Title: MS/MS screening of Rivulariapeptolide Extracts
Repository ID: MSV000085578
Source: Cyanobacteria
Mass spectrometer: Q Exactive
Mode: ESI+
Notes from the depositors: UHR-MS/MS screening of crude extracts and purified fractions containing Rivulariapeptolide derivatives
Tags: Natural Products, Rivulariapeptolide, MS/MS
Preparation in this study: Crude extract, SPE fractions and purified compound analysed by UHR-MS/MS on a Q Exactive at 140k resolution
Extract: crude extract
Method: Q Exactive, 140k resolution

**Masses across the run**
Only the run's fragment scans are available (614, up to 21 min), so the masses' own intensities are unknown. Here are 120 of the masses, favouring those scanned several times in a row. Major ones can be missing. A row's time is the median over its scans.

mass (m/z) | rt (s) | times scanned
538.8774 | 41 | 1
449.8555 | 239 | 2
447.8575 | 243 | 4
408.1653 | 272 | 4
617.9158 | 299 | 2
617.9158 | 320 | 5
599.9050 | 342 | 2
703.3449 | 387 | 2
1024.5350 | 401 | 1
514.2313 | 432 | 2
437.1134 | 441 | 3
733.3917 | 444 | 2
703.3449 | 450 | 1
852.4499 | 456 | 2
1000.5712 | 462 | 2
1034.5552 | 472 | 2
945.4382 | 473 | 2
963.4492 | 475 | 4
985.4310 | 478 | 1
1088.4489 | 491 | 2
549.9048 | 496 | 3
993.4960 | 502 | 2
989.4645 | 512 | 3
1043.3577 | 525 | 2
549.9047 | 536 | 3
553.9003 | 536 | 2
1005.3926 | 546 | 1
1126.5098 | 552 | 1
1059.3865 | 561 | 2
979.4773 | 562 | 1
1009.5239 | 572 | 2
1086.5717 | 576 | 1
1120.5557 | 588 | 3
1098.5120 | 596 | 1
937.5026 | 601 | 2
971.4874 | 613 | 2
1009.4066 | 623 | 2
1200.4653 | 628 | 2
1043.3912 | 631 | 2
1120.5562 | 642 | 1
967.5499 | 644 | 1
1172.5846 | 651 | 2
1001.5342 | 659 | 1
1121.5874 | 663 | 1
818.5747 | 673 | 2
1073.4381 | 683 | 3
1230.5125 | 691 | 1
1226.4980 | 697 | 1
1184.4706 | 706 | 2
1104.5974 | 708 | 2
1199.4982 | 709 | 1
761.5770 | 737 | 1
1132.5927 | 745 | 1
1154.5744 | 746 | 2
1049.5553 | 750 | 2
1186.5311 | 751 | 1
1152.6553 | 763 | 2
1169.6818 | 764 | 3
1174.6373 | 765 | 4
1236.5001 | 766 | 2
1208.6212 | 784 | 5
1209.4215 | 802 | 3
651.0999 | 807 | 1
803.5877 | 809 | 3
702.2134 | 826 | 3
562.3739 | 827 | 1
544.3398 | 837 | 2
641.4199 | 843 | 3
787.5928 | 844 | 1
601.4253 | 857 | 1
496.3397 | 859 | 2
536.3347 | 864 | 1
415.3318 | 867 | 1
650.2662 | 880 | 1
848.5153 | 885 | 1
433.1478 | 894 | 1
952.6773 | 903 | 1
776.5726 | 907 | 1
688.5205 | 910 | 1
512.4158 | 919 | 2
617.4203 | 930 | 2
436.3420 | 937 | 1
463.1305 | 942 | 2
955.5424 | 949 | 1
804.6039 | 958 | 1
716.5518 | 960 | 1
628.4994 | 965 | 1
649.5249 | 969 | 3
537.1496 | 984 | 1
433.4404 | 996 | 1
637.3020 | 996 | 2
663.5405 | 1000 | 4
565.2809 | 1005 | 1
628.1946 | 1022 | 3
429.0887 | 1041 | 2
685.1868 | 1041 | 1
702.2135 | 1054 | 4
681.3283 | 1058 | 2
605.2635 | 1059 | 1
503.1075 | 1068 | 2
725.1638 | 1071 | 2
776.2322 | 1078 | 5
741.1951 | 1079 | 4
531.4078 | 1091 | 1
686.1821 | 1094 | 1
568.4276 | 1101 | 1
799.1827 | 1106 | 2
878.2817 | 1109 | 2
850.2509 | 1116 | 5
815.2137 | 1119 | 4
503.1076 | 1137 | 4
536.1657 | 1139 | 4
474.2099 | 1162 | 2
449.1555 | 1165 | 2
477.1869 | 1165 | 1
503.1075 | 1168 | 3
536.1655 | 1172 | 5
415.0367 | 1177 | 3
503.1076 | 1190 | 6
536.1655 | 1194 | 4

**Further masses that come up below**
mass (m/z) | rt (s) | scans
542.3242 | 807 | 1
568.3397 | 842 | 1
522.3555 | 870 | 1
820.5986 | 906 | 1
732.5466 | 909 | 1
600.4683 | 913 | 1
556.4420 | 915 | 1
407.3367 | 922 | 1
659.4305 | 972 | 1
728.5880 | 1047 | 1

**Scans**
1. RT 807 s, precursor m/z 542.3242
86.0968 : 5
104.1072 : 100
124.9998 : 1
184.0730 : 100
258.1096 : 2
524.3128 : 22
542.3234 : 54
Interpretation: lysophosphatidylcholine; LPC 20:5; C28H48NO7P; [M+H]+. The chain is known only by its carbons and double bonds.
Assigned peaks:
- 86.0968 C5H12N+
- 104.1072 C5H14NO+
- 184.0730 C5H15NO4P+
- 524.3128 C28H47NO6P+
- 542.3234 C28H49NO7P+ (precursor)

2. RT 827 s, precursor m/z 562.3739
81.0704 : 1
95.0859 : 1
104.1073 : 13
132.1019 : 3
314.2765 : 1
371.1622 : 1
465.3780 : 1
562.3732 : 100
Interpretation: [M+H]+ of C32H51NO7; a weak lead is LDGCC 22:6, CCC=CCC=CCC=CCC=CCC=CCC=CCCC(=O)OCC(O)COC(OCC[N+](C)(C)C)C(=O)[O-] or something close to it. (p = 0.66).
Assigned peaks:
- 81.0704 C6H9+
- 95.0859 C7H11+
- 104.1073 C5H14NO+
- 132.1019 C6H14NO2+
- 562.3732 C32H52NO7+ (precursor)

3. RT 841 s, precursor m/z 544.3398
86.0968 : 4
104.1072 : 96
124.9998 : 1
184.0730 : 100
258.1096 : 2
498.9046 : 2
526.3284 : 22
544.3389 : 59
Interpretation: LPC 20:4, C28H50NO7P, [M+H]+; lysophosphatidylcholine by its class-specific fragments.
Assigned peaks:
- 86.0968 C5H12N+
- 104.1072 C5H14NO+
- 184.0730 C5H15NO4P+
- 526.3284 C28H49NO6P+
- 544.3389 C28H51NO7P+ (precursor)

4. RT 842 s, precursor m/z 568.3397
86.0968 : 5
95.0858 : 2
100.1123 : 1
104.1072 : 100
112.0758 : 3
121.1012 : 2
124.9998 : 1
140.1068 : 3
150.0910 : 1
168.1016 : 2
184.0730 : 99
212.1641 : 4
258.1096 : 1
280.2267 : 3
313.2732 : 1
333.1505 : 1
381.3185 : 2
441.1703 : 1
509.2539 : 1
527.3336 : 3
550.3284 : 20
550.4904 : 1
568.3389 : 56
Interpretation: lysophosphatidylcholine; LPC 22:6; C30H50NO7P; [M+H]+.
Assigned peaks:
- 86.0968 C5H12N+
- 104.1072 C5H14NO+
- 184.0730 C5H15NO4P+
- 212.1641 C12H22NO2+
- 550.3284 C30H49NO6P+
- 568.3389 C30H51NO7P+ (precursor)

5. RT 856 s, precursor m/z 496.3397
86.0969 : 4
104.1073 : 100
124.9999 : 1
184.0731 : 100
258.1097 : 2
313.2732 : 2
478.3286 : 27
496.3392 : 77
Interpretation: LPC 16:0, C24H50NO7P, [M+H]+; lysophosphatidylcholine by its class-specific fragments.
Assigned peaks:
- 86.0969 C5H12N+
- 104.1073 C5H14NO+
- 184.0731 C5H15NO4P+
- 478.3286 C24H49NO6P+
- 496.3392 C24H51NO7P+ (precursor)

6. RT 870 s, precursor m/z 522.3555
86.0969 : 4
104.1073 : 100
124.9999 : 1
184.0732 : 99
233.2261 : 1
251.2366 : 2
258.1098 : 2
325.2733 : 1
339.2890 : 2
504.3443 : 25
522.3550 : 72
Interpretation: LPC 18:1, C26H52NO7P, [M+H]+; lysophosphatidylcholine by its class-specific fragments. Double-bond position and branching are not determined.
Assigned peaks:
- 86.0969 C5H12N+
- 104.1073 C5H14NO+
- 184.0732 C5H15NO4P+
- 504.3443 C26H51NO6P+
- 522.3550 C26H53NO7P+ (precursor)

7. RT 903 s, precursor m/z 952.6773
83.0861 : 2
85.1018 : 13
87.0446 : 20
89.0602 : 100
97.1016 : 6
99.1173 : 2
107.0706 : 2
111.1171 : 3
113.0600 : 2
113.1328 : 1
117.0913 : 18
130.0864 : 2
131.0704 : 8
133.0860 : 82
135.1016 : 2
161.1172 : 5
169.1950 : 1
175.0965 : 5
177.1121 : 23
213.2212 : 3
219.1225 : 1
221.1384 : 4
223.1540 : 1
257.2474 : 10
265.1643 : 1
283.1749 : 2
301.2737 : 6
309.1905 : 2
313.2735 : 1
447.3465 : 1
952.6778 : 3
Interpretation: [M+NH4]+ of C46H94O18; a weak lead is CCCCCCCCCCCCOCCOCCOCCOCCOCCOCCOCCOCCOCCOCCOCCOCCOCCOCCOCCOCCOCCO or something close to it. (p = 0.55). Likely class: Organooxygen compounds.
Assigned peaks:
- 85.1018 C6H13+
- 87.0446 C4H7O2+
- 89.0602 C4H9O2+
- 97.1016 C7H13+
- 117.0913 C6H13O2+
- 131.0704 C6H11O3+
- 133.0860 C6H13O3+
- 161.1172 C8H17O3+
- 175.0965 C8H15O4+
- 177.1121 C8H17O4+
- 257.2474 C16H33O2+
- 301.2737 C18H37O3+
- 952.6778 C46H98NO18+ (precursor)

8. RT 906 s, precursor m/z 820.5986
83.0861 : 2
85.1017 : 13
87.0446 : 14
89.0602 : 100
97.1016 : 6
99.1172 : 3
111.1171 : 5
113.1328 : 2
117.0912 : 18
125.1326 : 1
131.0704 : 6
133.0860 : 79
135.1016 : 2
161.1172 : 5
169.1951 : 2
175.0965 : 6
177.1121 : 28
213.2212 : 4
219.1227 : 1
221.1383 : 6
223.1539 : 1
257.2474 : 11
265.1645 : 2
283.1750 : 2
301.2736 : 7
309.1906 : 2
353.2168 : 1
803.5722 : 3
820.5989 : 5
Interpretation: [M+NH4]+ of C40H82O15; a weak lead is CCCCCCCCCCCCOCCOCCOCCOCCOCCOCCOCCOCCOCCOCCOCCOCCOCCOCCO or something close to it. (p = 0.56). Likely class: Organooxygen compounds.
Assigned peaks:
- 85.1017 C6H13+
- 87.0446 C4H7O2+
- 89.0602 C4H9O2+
- 97.1016 C7H13+
- 111.1171 C8H15+
- 117.0912 C6H13O2+
- 131.0704 C6H11O3+
- 133.0860 C6H13O3+
- 161.1172 C8H17O3+
- 175.0965 C8H15O4+
- 177.1121 C8H17O4+
- 221.1383 C10H21O5+
- 257.2474 C16H33O2+
- 301.2736 C18H37O3+
- 820.5989 C40H86NO15+ (precursor)

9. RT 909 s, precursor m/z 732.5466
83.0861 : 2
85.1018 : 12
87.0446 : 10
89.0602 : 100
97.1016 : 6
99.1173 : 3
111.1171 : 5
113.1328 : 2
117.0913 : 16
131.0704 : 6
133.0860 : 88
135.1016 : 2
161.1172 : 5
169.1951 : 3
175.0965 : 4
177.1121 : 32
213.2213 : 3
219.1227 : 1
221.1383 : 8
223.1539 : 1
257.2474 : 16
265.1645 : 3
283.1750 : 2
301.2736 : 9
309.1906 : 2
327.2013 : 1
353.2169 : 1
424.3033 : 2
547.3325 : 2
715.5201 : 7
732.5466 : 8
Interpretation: [M+NH4]+ of C36H74O13; a weak lead is CCCCCCCCCCCCOCCOCCOCCOCCOCCOCCOCCOCCOCCOCCOCCOCCO or something close to it. (p = 0.55).
Assigned peaks:
- 85.1018 C6H13+
- 87.0446 C4H7O2+
- 89.0602 C4H9O2+
- 97.1016 C7H13+
- 111.1171 C8H15+
- 117.0913 C6H13O2+
- 131.0704 C6H11O3+
- 133.0860 C6H13O3+
- 161.1172 C8H17O3+
- 177.1121 C8H17O4+
- 221.1383 C10H21O5+
- 257.2474 C16H33O2+
- 301.2736 C18H37O3+
- 715.5201 C36H75O13+
- 732.5466 C36H78NO13+ (precursor)

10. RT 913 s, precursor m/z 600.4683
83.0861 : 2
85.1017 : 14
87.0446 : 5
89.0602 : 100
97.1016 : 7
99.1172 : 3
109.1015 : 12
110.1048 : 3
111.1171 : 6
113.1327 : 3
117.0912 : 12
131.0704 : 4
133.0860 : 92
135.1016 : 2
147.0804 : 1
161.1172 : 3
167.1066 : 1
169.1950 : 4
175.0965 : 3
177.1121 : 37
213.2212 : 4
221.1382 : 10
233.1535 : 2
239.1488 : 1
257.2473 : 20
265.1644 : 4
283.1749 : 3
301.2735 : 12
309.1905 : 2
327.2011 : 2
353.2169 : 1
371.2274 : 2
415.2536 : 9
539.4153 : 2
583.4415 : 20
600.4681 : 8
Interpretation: C30H62O10, seen as [M+NH4]+. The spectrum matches Polidocanol, C(COCCOCCOCCOCCCCCCCCCCCC)OCCOCCOCCOCCOCCO (MSI level 2). Chain, branch and double-bond positions are not determined.
Assigned peaks:
- 83.0861 C6H11+
- 85.1017 C6H13+
- 87.0446 C4H7O2+
- 89.0602 C4H9O2+
- 97.1016 C7H13+
- 99.1172 C7H15+
- 111.1171 C8H15+
- 113.1327 C8H17+
- 117.0912 C6H13O2+
- 131.0704 C6H11O3+
- 133.0860 C6H13O3+
- 135.1016 C6H15O3+
- 161.1172 C8H17O3+
- 169.1950 C12H25+
- 175.0965 C8H15O4+
- 177.1121 C8H17O4+
- 213.2212 C14H29O+
- 221.1382 C10H21O5+
- 239.1488 C10H23O6+
- 257.2473 C16H33O2+
- 265.1644 C12H25O6+
- 283.1749 C12H27O7+
- 301.2735 C18H37O3+
- 309.1905 C14H29O7+
- 327.2011 C14H31O8+
- 371.2274 C16H35O9+
- 415.2536 C18H39O10+
- 583.4415 C30H63O10+
- 600.4681 C30H66NO10+ (precursor)

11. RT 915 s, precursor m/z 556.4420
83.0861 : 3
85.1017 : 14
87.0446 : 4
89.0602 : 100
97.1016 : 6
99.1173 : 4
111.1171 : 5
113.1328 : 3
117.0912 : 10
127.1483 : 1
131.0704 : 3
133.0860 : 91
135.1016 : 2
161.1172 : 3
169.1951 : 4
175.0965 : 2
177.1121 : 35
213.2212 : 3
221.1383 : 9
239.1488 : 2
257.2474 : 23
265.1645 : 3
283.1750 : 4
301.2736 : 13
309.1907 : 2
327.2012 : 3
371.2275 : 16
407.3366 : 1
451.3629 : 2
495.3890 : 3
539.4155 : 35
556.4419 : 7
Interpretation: [M+NH4]+ of C28H58O9; a weak lead is Octaethylene glycol monododecyl ether, CCCCCCCCCCCCOCCOCCOCCOCCOCCOCCOCCOCCO or something close to it. (p = 0.58).
Assigned peaks:
- 85.1017 C6H13+
- 89.0602 C4H9O2+
- 97.1016 C7H13+
- 111.1171 C8H15+
- 117.0912 C6H13O2+
- 133.0860 C6H13O3+
- 177.1121 C8H17O4+
- 221.1383 C10H21O5+
- 257.2474 C16H33O2+
- 283.1750 C12H27O7+
- 301.2736 C18H37O3+
- 371.2275 C16H35O9+
- 539.4155 C28H59O9+
- 556.4419 C28H62NO9+ (precursor)

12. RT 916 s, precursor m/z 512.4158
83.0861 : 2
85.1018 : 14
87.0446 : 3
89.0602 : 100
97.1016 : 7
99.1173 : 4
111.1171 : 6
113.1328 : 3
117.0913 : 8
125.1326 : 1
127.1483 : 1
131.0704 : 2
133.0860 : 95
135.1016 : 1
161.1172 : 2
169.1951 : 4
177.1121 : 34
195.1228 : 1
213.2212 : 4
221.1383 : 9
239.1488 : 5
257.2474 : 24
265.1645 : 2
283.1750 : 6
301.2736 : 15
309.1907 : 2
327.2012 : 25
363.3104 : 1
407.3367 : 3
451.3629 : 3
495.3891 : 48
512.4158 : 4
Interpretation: [M+NH4]+ of C26H54O8; probably Dodecylheptaglycol, CCCCCCCCCCCCOCCOCCOCCOCCOCCOCCOCCO or a near isomer. (p = 0.70).
Assigned peaks:
- 85.1018 C6H13+
- 89.0602 C4H9O2+
- 97.1016 C7H13+
- 99.1173 C7H15+
- 111.1171 C8H15+
- 117.0913 C6H13O2+
- 133.0860 C6H13O3+
- 177.1121 C8H17O4+
- 213.2212 C14H29O+
- 221.1383 C10H21O5+
- 239.1488 C10H23O6+
- 257.2474 C16H33O2+
- 283.1750 C12H27O7+
- 327.2012 C14H31O8+
- 495.3891 C26H55O8+
- 512.4158 C26H58NO8+ (precursor)

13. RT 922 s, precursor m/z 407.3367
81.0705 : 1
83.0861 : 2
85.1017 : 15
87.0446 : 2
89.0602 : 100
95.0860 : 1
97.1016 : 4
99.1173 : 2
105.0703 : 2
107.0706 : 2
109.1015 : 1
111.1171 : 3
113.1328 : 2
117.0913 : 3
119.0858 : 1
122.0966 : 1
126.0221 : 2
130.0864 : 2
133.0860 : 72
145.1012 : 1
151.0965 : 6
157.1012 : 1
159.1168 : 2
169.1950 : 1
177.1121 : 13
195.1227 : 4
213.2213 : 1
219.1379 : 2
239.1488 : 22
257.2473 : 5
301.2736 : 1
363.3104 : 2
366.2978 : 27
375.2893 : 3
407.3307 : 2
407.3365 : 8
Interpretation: Level 3: C22H46O6 | [M+H]+ | Laureth-5 or isomer | CCCCCCCCCCCCOCCOCCOCCOCCOCCO The spectrum does not place double bonds or branches.
Assigned peaks:
- 85.1017 C6H13+
- 97.1016 C7H13+
- 99.1173 C7H15+
- 111.1171 C8H15+
- 113.1328 C8H17+
- 117.0913 C6H13O2+
- 151.0965 C6H15O4+
- 169.1950 C12H25+
- 195.1227 C8H19O5+
- 239.1488 C10H23O6+
- 407.3365 C22H47O6+ (precursor)

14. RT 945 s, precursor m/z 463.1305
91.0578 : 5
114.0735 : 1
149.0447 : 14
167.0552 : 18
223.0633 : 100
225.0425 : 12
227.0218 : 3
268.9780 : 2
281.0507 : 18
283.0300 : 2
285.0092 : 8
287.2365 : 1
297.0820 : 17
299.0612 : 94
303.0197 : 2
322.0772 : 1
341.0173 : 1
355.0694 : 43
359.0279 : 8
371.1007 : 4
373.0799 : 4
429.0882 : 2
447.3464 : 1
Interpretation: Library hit: CC1CN(c2ccc(OC(F)(F)F)cc2)CC(C)N1S(=O)(=O)c1cccc2c1CC(C(=O)O)C2; C23H25F3N2O5S; [M+H-2H2O]+.
Assigned peaks:
- 91.0578 C4H11S+
- 281.0507 C16H11NO2S+•
- 297.0820 C20H10FN2+
- 299.0612 C16H13NO3S+•
- 303.0197 C15H6F3N2S+
- 355.0694 C19H10F3N2O2+
- 373.0799 C19H12F3N2O3+

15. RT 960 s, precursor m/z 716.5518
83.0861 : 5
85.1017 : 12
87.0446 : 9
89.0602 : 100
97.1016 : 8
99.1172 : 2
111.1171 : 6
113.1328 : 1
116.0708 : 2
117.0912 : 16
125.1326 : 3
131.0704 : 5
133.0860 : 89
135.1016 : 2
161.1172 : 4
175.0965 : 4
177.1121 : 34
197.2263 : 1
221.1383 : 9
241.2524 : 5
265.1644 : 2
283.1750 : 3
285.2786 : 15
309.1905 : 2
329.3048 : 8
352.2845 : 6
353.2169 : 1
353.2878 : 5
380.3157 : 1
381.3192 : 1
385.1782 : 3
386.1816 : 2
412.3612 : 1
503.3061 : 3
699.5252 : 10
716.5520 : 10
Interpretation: [M+NH4]+ of C36H74O12; a weak lead is CCCCCCCCCCCCCCOCCOCCOCCOCCOCCOCCOCCOCCOCCOCCOCCO or something close to it. (p = 0.69). Likely class: Organooxygen compounds.
Assigned peaks:
- 83.0861 C6H11+
- 85.1017 C6H13+
- 87.0446 C4H7O2+
- 89.0602 C4H9O2+
- 97.1016 C7H13+
- 111.1171 C8H15+
- 117.0912 C6H13O2+
- 131.0704 C6H11O3+
- 133.0860 C6H13O3+
- 161.1172 C8H17O3+
- 177.1121 C8H17O4+
- 221.1383 C10H21O5+
- 241.2524 C16H33O+
- 285.2786 C18H37O2+
- 329.3048 C20H41O3+
- 352.2845 C21H38NO3+
- 699.5252 C36H75O12+
- 716.5520 C36H78NO12+ (precursor)

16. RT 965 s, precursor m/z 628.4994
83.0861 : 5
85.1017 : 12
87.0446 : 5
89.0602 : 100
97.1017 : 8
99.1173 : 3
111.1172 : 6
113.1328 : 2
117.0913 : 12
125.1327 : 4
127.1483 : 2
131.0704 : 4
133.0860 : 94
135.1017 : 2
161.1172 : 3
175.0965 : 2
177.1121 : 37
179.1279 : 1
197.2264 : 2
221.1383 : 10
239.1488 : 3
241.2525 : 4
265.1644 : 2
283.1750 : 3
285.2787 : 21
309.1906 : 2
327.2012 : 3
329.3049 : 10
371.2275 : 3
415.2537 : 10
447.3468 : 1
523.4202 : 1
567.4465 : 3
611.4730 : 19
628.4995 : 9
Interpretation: [M+NH4]+ of C32H66O10; a weak lead is CCCCCCCCCCCCCCOCCOCCOCCOCCOCCOCCOCCOCCOCCO or something close to it. (p = 0.68).
Assigned peaks:
- 83.0861 C6H11+
- 85.1017 C6H13+
- 87.0446 C4H7O2+
- 89.0602 C4H9O2+
- 97.1017 C7H13+
- 111.1172 C8H15+
- 117.0913 C6H13O2+
- 133.0860 C6H13O3+
- 177.1121 C8H17O4+
- 221.1383 C10H21O5+
- 241.2525 C16H33O+
- 285.2787 C18H37O2+
- 329.3049 C20H41O3+
- 415.2537 C18H39O10+
- 611.4730 C32H67O10+
- 628.4995 C32H70NO10+ (precursor)

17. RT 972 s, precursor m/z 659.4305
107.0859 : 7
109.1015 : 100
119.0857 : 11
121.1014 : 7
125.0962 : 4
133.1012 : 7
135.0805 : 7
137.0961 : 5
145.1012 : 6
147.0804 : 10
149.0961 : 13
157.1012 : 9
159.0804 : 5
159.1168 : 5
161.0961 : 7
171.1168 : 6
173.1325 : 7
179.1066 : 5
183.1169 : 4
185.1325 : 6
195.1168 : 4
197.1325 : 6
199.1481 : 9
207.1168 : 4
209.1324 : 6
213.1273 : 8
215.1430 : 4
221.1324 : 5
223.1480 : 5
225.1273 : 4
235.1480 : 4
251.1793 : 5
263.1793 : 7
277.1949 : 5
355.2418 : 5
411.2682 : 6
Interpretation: [M+H]+ of Fucoxanthin (C42H58O6); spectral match. C(=CC(C)=CC=CC(C)=CC=CC=C(C)C=CC=C(C)C(=O)CC12OC1(C)CC(O)CC2(C)C)=C1C(C)(C)CC(OC(C)=O)CC1(C)O. Compound class: Lipids and lipid-like molecules > Prenol lipids.
Assigned peaks:
- 107.0859 C8H11+
- 109.1015 C8H13+
- 119.0857 C9H11+
- 121.1014 C9H13+
- 125.0962 C8H13O+
- 133.1012 C10H13+
- 135.0805 C9H11O+
- 137.0961 C9H13O+
- 145.1012 C11H13+
- 147.0804 C10H11O+
- 149.0961 C10H13O+
- 157.1012 C12H13+
- 159.0804 C11H11O+
- 159.1168 C12H15+
- 161.0961 C11H13O+
- 171.1168 C13H15+
- 173.1325 C13H17+
- 179.1066 C11H15O2+
- 183.1169 C14H15+
- 185.1325 C14H17+
- 195.1168 C15H15+
- 197.1325 C15H17+
- 199.1481 C15H19+
- 207.1168 C16H15+
- 209.1324 C16H17+
- 213.1273 C15H17O+
- 215.1430 C15H19O+
- 221.1324 C17H17+
- 223.1480 C17H19+
- 225.1273 C16H17O+
- 251.1793 C19H23+
- 263.1793 C20H23+
- 277.1949 C21H25+
- 355.2418 C27H31+
- 411.2682 C30H35O+

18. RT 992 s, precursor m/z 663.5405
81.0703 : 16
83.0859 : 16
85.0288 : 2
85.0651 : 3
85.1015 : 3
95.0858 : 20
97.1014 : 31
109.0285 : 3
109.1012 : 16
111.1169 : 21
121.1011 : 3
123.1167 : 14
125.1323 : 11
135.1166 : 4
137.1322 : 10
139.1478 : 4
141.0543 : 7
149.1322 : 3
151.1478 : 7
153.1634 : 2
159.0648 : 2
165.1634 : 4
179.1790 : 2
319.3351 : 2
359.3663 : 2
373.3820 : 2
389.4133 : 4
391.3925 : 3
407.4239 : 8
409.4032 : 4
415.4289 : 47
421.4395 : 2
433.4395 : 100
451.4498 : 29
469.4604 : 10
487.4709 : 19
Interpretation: C37H75O9+; most likely C37H74O9 as [M+H]+. No structure assigned.

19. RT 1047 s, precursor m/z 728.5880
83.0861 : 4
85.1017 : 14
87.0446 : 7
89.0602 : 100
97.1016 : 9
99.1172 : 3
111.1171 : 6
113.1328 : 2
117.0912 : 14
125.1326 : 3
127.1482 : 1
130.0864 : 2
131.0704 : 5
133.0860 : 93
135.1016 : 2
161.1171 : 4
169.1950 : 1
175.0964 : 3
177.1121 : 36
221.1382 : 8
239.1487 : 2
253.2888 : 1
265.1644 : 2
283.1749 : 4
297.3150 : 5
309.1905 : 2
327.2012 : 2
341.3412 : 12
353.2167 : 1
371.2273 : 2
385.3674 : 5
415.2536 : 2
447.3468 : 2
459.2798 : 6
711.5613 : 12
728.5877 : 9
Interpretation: [M+NH4]+ of C38H78O11; a weak lead is CCCCCCCCCCCCCCCCCCOCCOCCOCCOCCOCCOCCOCCOCCOCCOCCO or something close to it. (p = 0.53). Likely class: Organooxygen compounds.
Assigned peaks:
- 83.0861 C6H11+
- 85.1017 C6H13+
- 87.0446 C4H7O2+
- 97.1016 C7H13+
- 111.1171 C8H15+
- 117.0912 C6H13O2+
- 131.0704 C6H11O3+
- 283.1749 C12H27O7+
- 297.3150 C20H41O+
- 341.3412 C22H45O2+
- 385.3674 C24H49O3+
- 459.2798 C20H43O11+
- 711.5613 C38H79O11+
- 728.5877 C38H82NO11+ (precursor)

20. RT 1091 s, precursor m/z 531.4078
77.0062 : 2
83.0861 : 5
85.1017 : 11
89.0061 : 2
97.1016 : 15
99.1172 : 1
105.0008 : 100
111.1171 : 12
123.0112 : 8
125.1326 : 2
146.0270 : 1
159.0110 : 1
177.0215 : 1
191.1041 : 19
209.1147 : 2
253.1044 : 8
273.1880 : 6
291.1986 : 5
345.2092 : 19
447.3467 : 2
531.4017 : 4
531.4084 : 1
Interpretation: [M+H]+ of C30H58O5S; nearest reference C(CCCCCCCC)CCCOC(=O)CCSCCC(=O)OCCCCCCC(O)CCCCC, or a close isomer. Chain isomers are possible. Compound class: Organic acids and derivatives / Carboxylic acids and derivatives.
Assigned peaks:
- 77.0062 C2H5OS+
- 83.0861 C6H11+
- 85.1017 C6H13+
- 89.0061 C3H5OS+
- 97.1016 C7H13+
- 99.1172 C7H15+
- 105.0008 C3H5O2S+
- 111.1171 C8H15+
- 123.0112 C3H7O3S+
- 125.1326 C9H17+
- 159.0110 C6H7O3S+
- 177.0215 C6H9O4S+
- 273.1880 C15H29O2S+
- 291.1986 C15H31O3S+
- 345.2092 C18H33O4S+
- 531.4017 C30H59O5S+ (precursor)
- 531.4084 C30H59O5S+ (precursor)

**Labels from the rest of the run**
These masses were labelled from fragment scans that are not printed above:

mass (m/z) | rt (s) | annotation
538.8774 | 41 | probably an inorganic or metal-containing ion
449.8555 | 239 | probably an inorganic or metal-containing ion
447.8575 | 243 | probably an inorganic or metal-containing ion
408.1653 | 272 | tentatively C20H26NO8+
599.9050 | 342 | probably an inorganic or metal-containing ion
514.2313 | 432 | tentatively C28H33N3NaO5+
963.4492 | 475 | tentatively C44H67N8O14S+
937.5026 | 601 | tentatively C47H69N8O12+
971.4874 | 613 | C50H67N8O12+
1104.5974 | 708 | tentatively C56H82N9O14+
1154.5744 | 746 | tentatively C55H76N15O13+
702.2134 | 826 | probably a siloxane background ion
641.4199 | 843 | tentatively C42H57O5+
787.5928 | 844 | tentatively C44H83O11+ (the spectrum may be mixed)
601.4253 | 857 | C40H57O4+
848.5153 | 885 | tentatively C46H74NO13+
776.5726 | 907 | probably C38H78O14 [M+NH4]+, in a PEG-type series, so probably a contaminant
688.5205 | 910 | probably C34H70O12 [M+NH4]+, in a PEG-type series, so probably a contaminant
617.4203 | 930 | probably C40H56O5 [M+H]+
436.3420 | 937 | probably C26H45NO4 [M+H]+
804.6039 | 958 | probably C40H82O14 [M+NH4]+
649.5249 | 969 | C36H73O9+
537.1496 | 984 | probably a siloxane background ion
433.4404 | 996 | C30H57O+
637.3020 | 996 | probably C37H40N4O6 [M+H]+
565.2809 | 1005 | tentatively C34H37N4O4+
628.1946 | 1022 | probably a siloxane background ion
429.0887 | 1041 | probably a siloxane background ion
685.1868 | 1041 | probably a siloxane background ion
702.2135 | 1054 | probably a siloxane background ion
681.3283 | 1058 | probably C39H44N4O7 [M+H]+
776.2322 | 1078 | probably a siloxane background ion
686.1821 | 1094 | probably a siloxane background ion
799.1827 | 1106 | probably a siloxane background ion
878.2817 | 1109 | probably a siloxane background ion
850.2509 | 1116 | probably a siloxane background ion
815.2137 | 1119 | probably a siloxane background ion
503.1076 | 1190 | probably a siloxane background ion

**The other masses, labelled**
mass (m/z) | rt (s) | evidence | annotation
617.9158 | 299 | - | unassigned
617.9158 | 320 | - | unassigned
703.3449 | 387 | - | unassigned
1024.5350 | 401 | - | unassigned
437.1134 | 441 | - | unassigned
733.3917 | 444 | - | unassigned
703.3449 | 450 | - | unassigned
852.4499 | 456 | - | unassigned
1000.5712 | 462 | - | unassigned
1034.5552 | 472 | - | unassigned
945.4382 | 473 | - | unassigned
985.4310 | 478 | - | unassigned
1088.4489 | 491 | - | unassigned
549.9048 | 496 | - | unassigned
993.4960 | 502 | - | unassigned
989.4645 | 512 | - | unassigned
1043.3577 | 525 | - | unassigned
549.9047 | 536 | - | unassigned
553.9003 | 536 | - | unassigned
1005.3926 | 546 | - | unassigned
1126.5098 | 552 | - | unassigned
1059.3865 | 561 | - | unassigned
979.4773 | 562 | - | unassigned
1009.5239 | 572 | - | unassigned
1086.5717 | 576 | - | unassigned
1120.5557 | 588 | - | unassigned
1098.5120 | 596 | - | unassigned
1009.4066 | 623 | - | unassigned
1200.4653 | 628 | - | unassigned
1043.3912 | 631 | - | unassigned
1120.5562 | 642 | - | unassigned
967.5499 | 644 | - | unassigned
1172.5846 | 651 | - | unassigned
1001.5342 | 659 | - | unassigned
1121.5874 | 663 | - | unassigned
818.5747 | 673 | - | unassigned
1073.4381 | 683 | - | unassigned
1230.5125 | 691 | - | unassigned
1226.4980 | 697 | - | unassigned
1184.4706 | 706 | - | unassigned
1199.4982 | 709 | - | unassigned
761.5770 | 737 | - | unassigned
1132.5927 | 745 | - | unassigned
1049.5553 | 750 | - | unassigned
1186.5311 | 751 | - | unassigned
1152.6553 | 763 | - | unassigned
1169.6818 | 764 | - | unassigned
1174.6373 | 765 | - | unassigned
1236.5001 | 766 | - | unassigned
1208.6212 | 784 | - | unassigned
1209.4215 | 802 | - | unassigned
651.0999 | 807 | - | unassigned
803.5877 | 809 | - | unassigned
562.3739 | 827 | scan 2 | tentatively LDGCC 22:6 or an isomer, C32H51NO7 [M+H]+
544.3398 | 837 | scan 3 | LPC 20:4, C28H50NO7P [M+H]+
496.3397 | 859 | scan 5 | LPC 16:0, C24H50NO7P [M+H]+
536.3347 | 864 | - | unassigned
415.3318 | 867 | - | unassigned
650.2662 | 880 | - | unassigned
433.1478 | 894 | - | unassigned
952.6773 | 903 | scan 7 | tentatively CCCCCCCCCCCCOCCOCCOCCOCCOCCOCCOCCOCCOCCOCCOCCOCCOCCOCCOCCOCCOCCO or an isomer, C46H94O18 [M+NH4]+, usually a lab contaminant
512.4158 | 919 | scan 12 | likely Dodecylheptaglycol or an isomer, C26H54O8 [M+NH4]+, usually a lab contaminant
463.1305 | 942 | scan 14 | putatively CC1CN(c2ccc(OC(F)(F)F)cc2)CC(C)N1S(=O)(=O)c1cccc2c1CC(C(=O)O)C2, C23H25F3N2O5S [M+H-2H2O]+
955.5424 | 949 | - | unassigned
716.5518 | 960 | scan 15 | tentatively CCCCCCCCCCCCCCOCCOCCOCCOCCOCCOCCOCCOCCOCCOCCOCCO or an isomer, C36H74O12 [M+NH4]+, usually a lab contaminant
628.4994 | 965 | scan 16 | tentatively CCCCCCCCCCCCCCOCCOCCOCCOCCOCCOCCOCCOCCOCCO or an isomer, C32H66O10 [M+NH4]+, usually a lab contaminant
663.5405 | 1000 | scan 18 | probably C37H74O9 [M+H]+
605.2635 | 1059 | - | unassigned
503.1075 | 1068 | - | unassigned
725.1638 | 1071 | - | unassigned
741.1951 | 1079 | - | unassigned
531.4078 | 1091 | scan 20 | tentatively CCCCCCCCCCCCOC(=O)CCSCCC(=O)OCCCCCCC(O)CCCCC or an isomer, C30H58O5S [M+H]+, usually a lab contaminant
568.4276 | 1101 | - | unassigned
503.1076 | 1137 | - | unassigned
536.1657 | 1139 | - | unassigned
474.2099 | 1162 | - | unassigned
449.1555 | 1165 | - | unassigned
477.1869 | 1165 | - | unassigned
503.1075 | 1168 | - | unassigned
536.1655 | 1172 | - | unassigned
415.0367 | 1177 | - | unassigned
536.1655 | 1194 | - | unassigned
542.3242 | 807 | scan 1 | LPC 20:5, C28H48NO7P [M+H]+
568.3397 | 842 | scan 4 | LPC 22:6, C30H50NO7P [M+H]+
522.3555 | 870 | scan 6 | LPC 18:1, C26H52NO7P [M+H]+
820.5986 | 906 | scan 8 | tentatively CCCCCCCCCCCCOCCOCCOCCOCCOCCOCCOCCOCCOCCOCCOCCOCCOCCOCCO or an isomer, C40H82O15 [M+NH4]+, usually a lab contaminant
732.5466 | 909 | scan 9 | tentatively CCCCCCCCCCCCOCCOCCOCCOCCOCCOCCOCCOCCOCCOCCOCCOCCO or an isomer, C36H74O13 [M+NH4]+, usually a lab contaminant
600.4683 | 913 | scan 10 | putatively Polidocanol or an isomer, C30H62O10 [M+NH4]+, usually a lab contaminant
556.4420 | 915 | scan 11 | tentatively Octaethylene glycol monododecyl ether or an isomer, C28H58O9 [M+NH4]+, usually a lab contaminant
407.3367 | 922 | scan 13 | tentatively Laureth-5 or an isomer, C22H46O6 [M+H]+, usually a lab contaminant
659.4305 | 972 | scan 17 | putatively Fucoxanthin, C42H58O6 [M+H]+
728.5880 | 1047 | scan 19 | tentatively CCCCCCCCCCCCCCCCCCOCCOCCOCCOCCOCCOCCOCCOCCOCCOCCO or an isomer, C38H78O11 [M+NH4]+, usually a lab contaminant

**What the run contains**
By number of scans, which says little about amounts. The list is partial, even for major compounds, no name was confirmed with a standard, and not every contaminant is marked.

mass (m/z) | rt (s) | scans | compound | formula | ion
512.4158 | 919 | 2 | likely Dodecylheptaglycol or an isomer, usually a lab contaminant | C26H54O8 | [M+NH4]+
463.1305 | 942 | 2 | putatively CC1CN(c2ccc(OC(F)(F)F)cc2)CC(C)N1S(=O)(=O)c1cccc2c1CC(C(=O)O)C2 | C23H25F3N2O5S | [M+H-2H2O]+
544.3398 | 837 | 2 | LPC 20:4 | C28H50NO7P | [M+H]+
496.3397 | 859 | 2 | LPC 16:0 | C24H50NO7P | [M+H]+
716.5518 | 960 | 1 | tentatively CCCCCCCCCCCCCCOCCOCCOCCOCCOCCOCCOCCOCCOCCOCCOCCO or an isomer, usually a lab contaminant | C36H74O12 | [M+NH4]+
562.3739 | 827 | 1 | tentatively LDGCC 22:6 or an isomer | C32H51NO7 | [M+H]+
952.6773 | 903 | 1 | tentatively CCCCCCCCCCCCOCCOCCOCCOCCOCCOCCOCCOCCOCCOCCOCCOCCOCCOCCOCCOCCOCCO or an isomer, usually a lab contaminant | C46H94O18 | [M+NH4]+
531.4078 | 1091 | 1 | tentatively CCCCCCCCCCCCOC(=O)CCSCCC(=O)OCCCCCCC(O)CCCCC or an isomer, usually a lab contaminant | C30H58O5S | [M+H]+
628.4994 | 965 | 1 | tentatively CCCCCCCCCCCCCCOCCOCCOCCOCCOCCOCCOCCOCCOCCO or an isomer, usually a lab contaminant | C32H66O10 | [M+NH4]+
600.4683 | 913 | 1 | putatively Polidocanol or an isomer, usually a lab contaminant | C30H62O10 | [M+NH4]+
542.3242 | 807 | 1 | LPC 20:5 | C28H48NO7P | [M+H]+
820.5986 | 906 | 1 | tentatively CCCCCCCCCCCCOCCOCCOCCOCCOCCOCCOCCOCCOCCOCCOCCOCCOCCOCCO or an isomer, usually a lab contaminant | C40H82O15 | [M+NH4]+
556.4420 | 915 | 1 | tentatively Octaethylene glycol monododecyl ether or an isomer, usually a lab contaminant | C28H58O9 | [M+NH4]+
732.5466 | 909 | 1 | tentatively CCCCCCCCCCCCOCCOCCOCCOCCOCCOCCOCCOCCOCCOCCOCCOCCO or an isomer, usually a lab contaminant | C36H74O13 | [M+NH4]+
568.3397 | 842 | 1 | LPC 22:6 | C30H50NO7P | [M+H]+
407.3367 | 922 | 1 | tentatively Laureth-5 or an isomer, usually a lab contaminant | C22H46O6 | [M+H]+
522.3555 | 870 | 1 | LPC 18:1 | C26H52NO7P | [M+H]+
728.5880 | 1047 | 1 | tentatively CCCCCCCCCCCCCCCCCCOCCOCCOCCOCCOCCOCCOCCOCCOCCOCCO or an isomer, usually a lab contaminant | C38H78O11 | [M+NH4]+
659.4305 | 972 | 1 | putatively Fucoxanthin | C42H58O6 | [M+H]+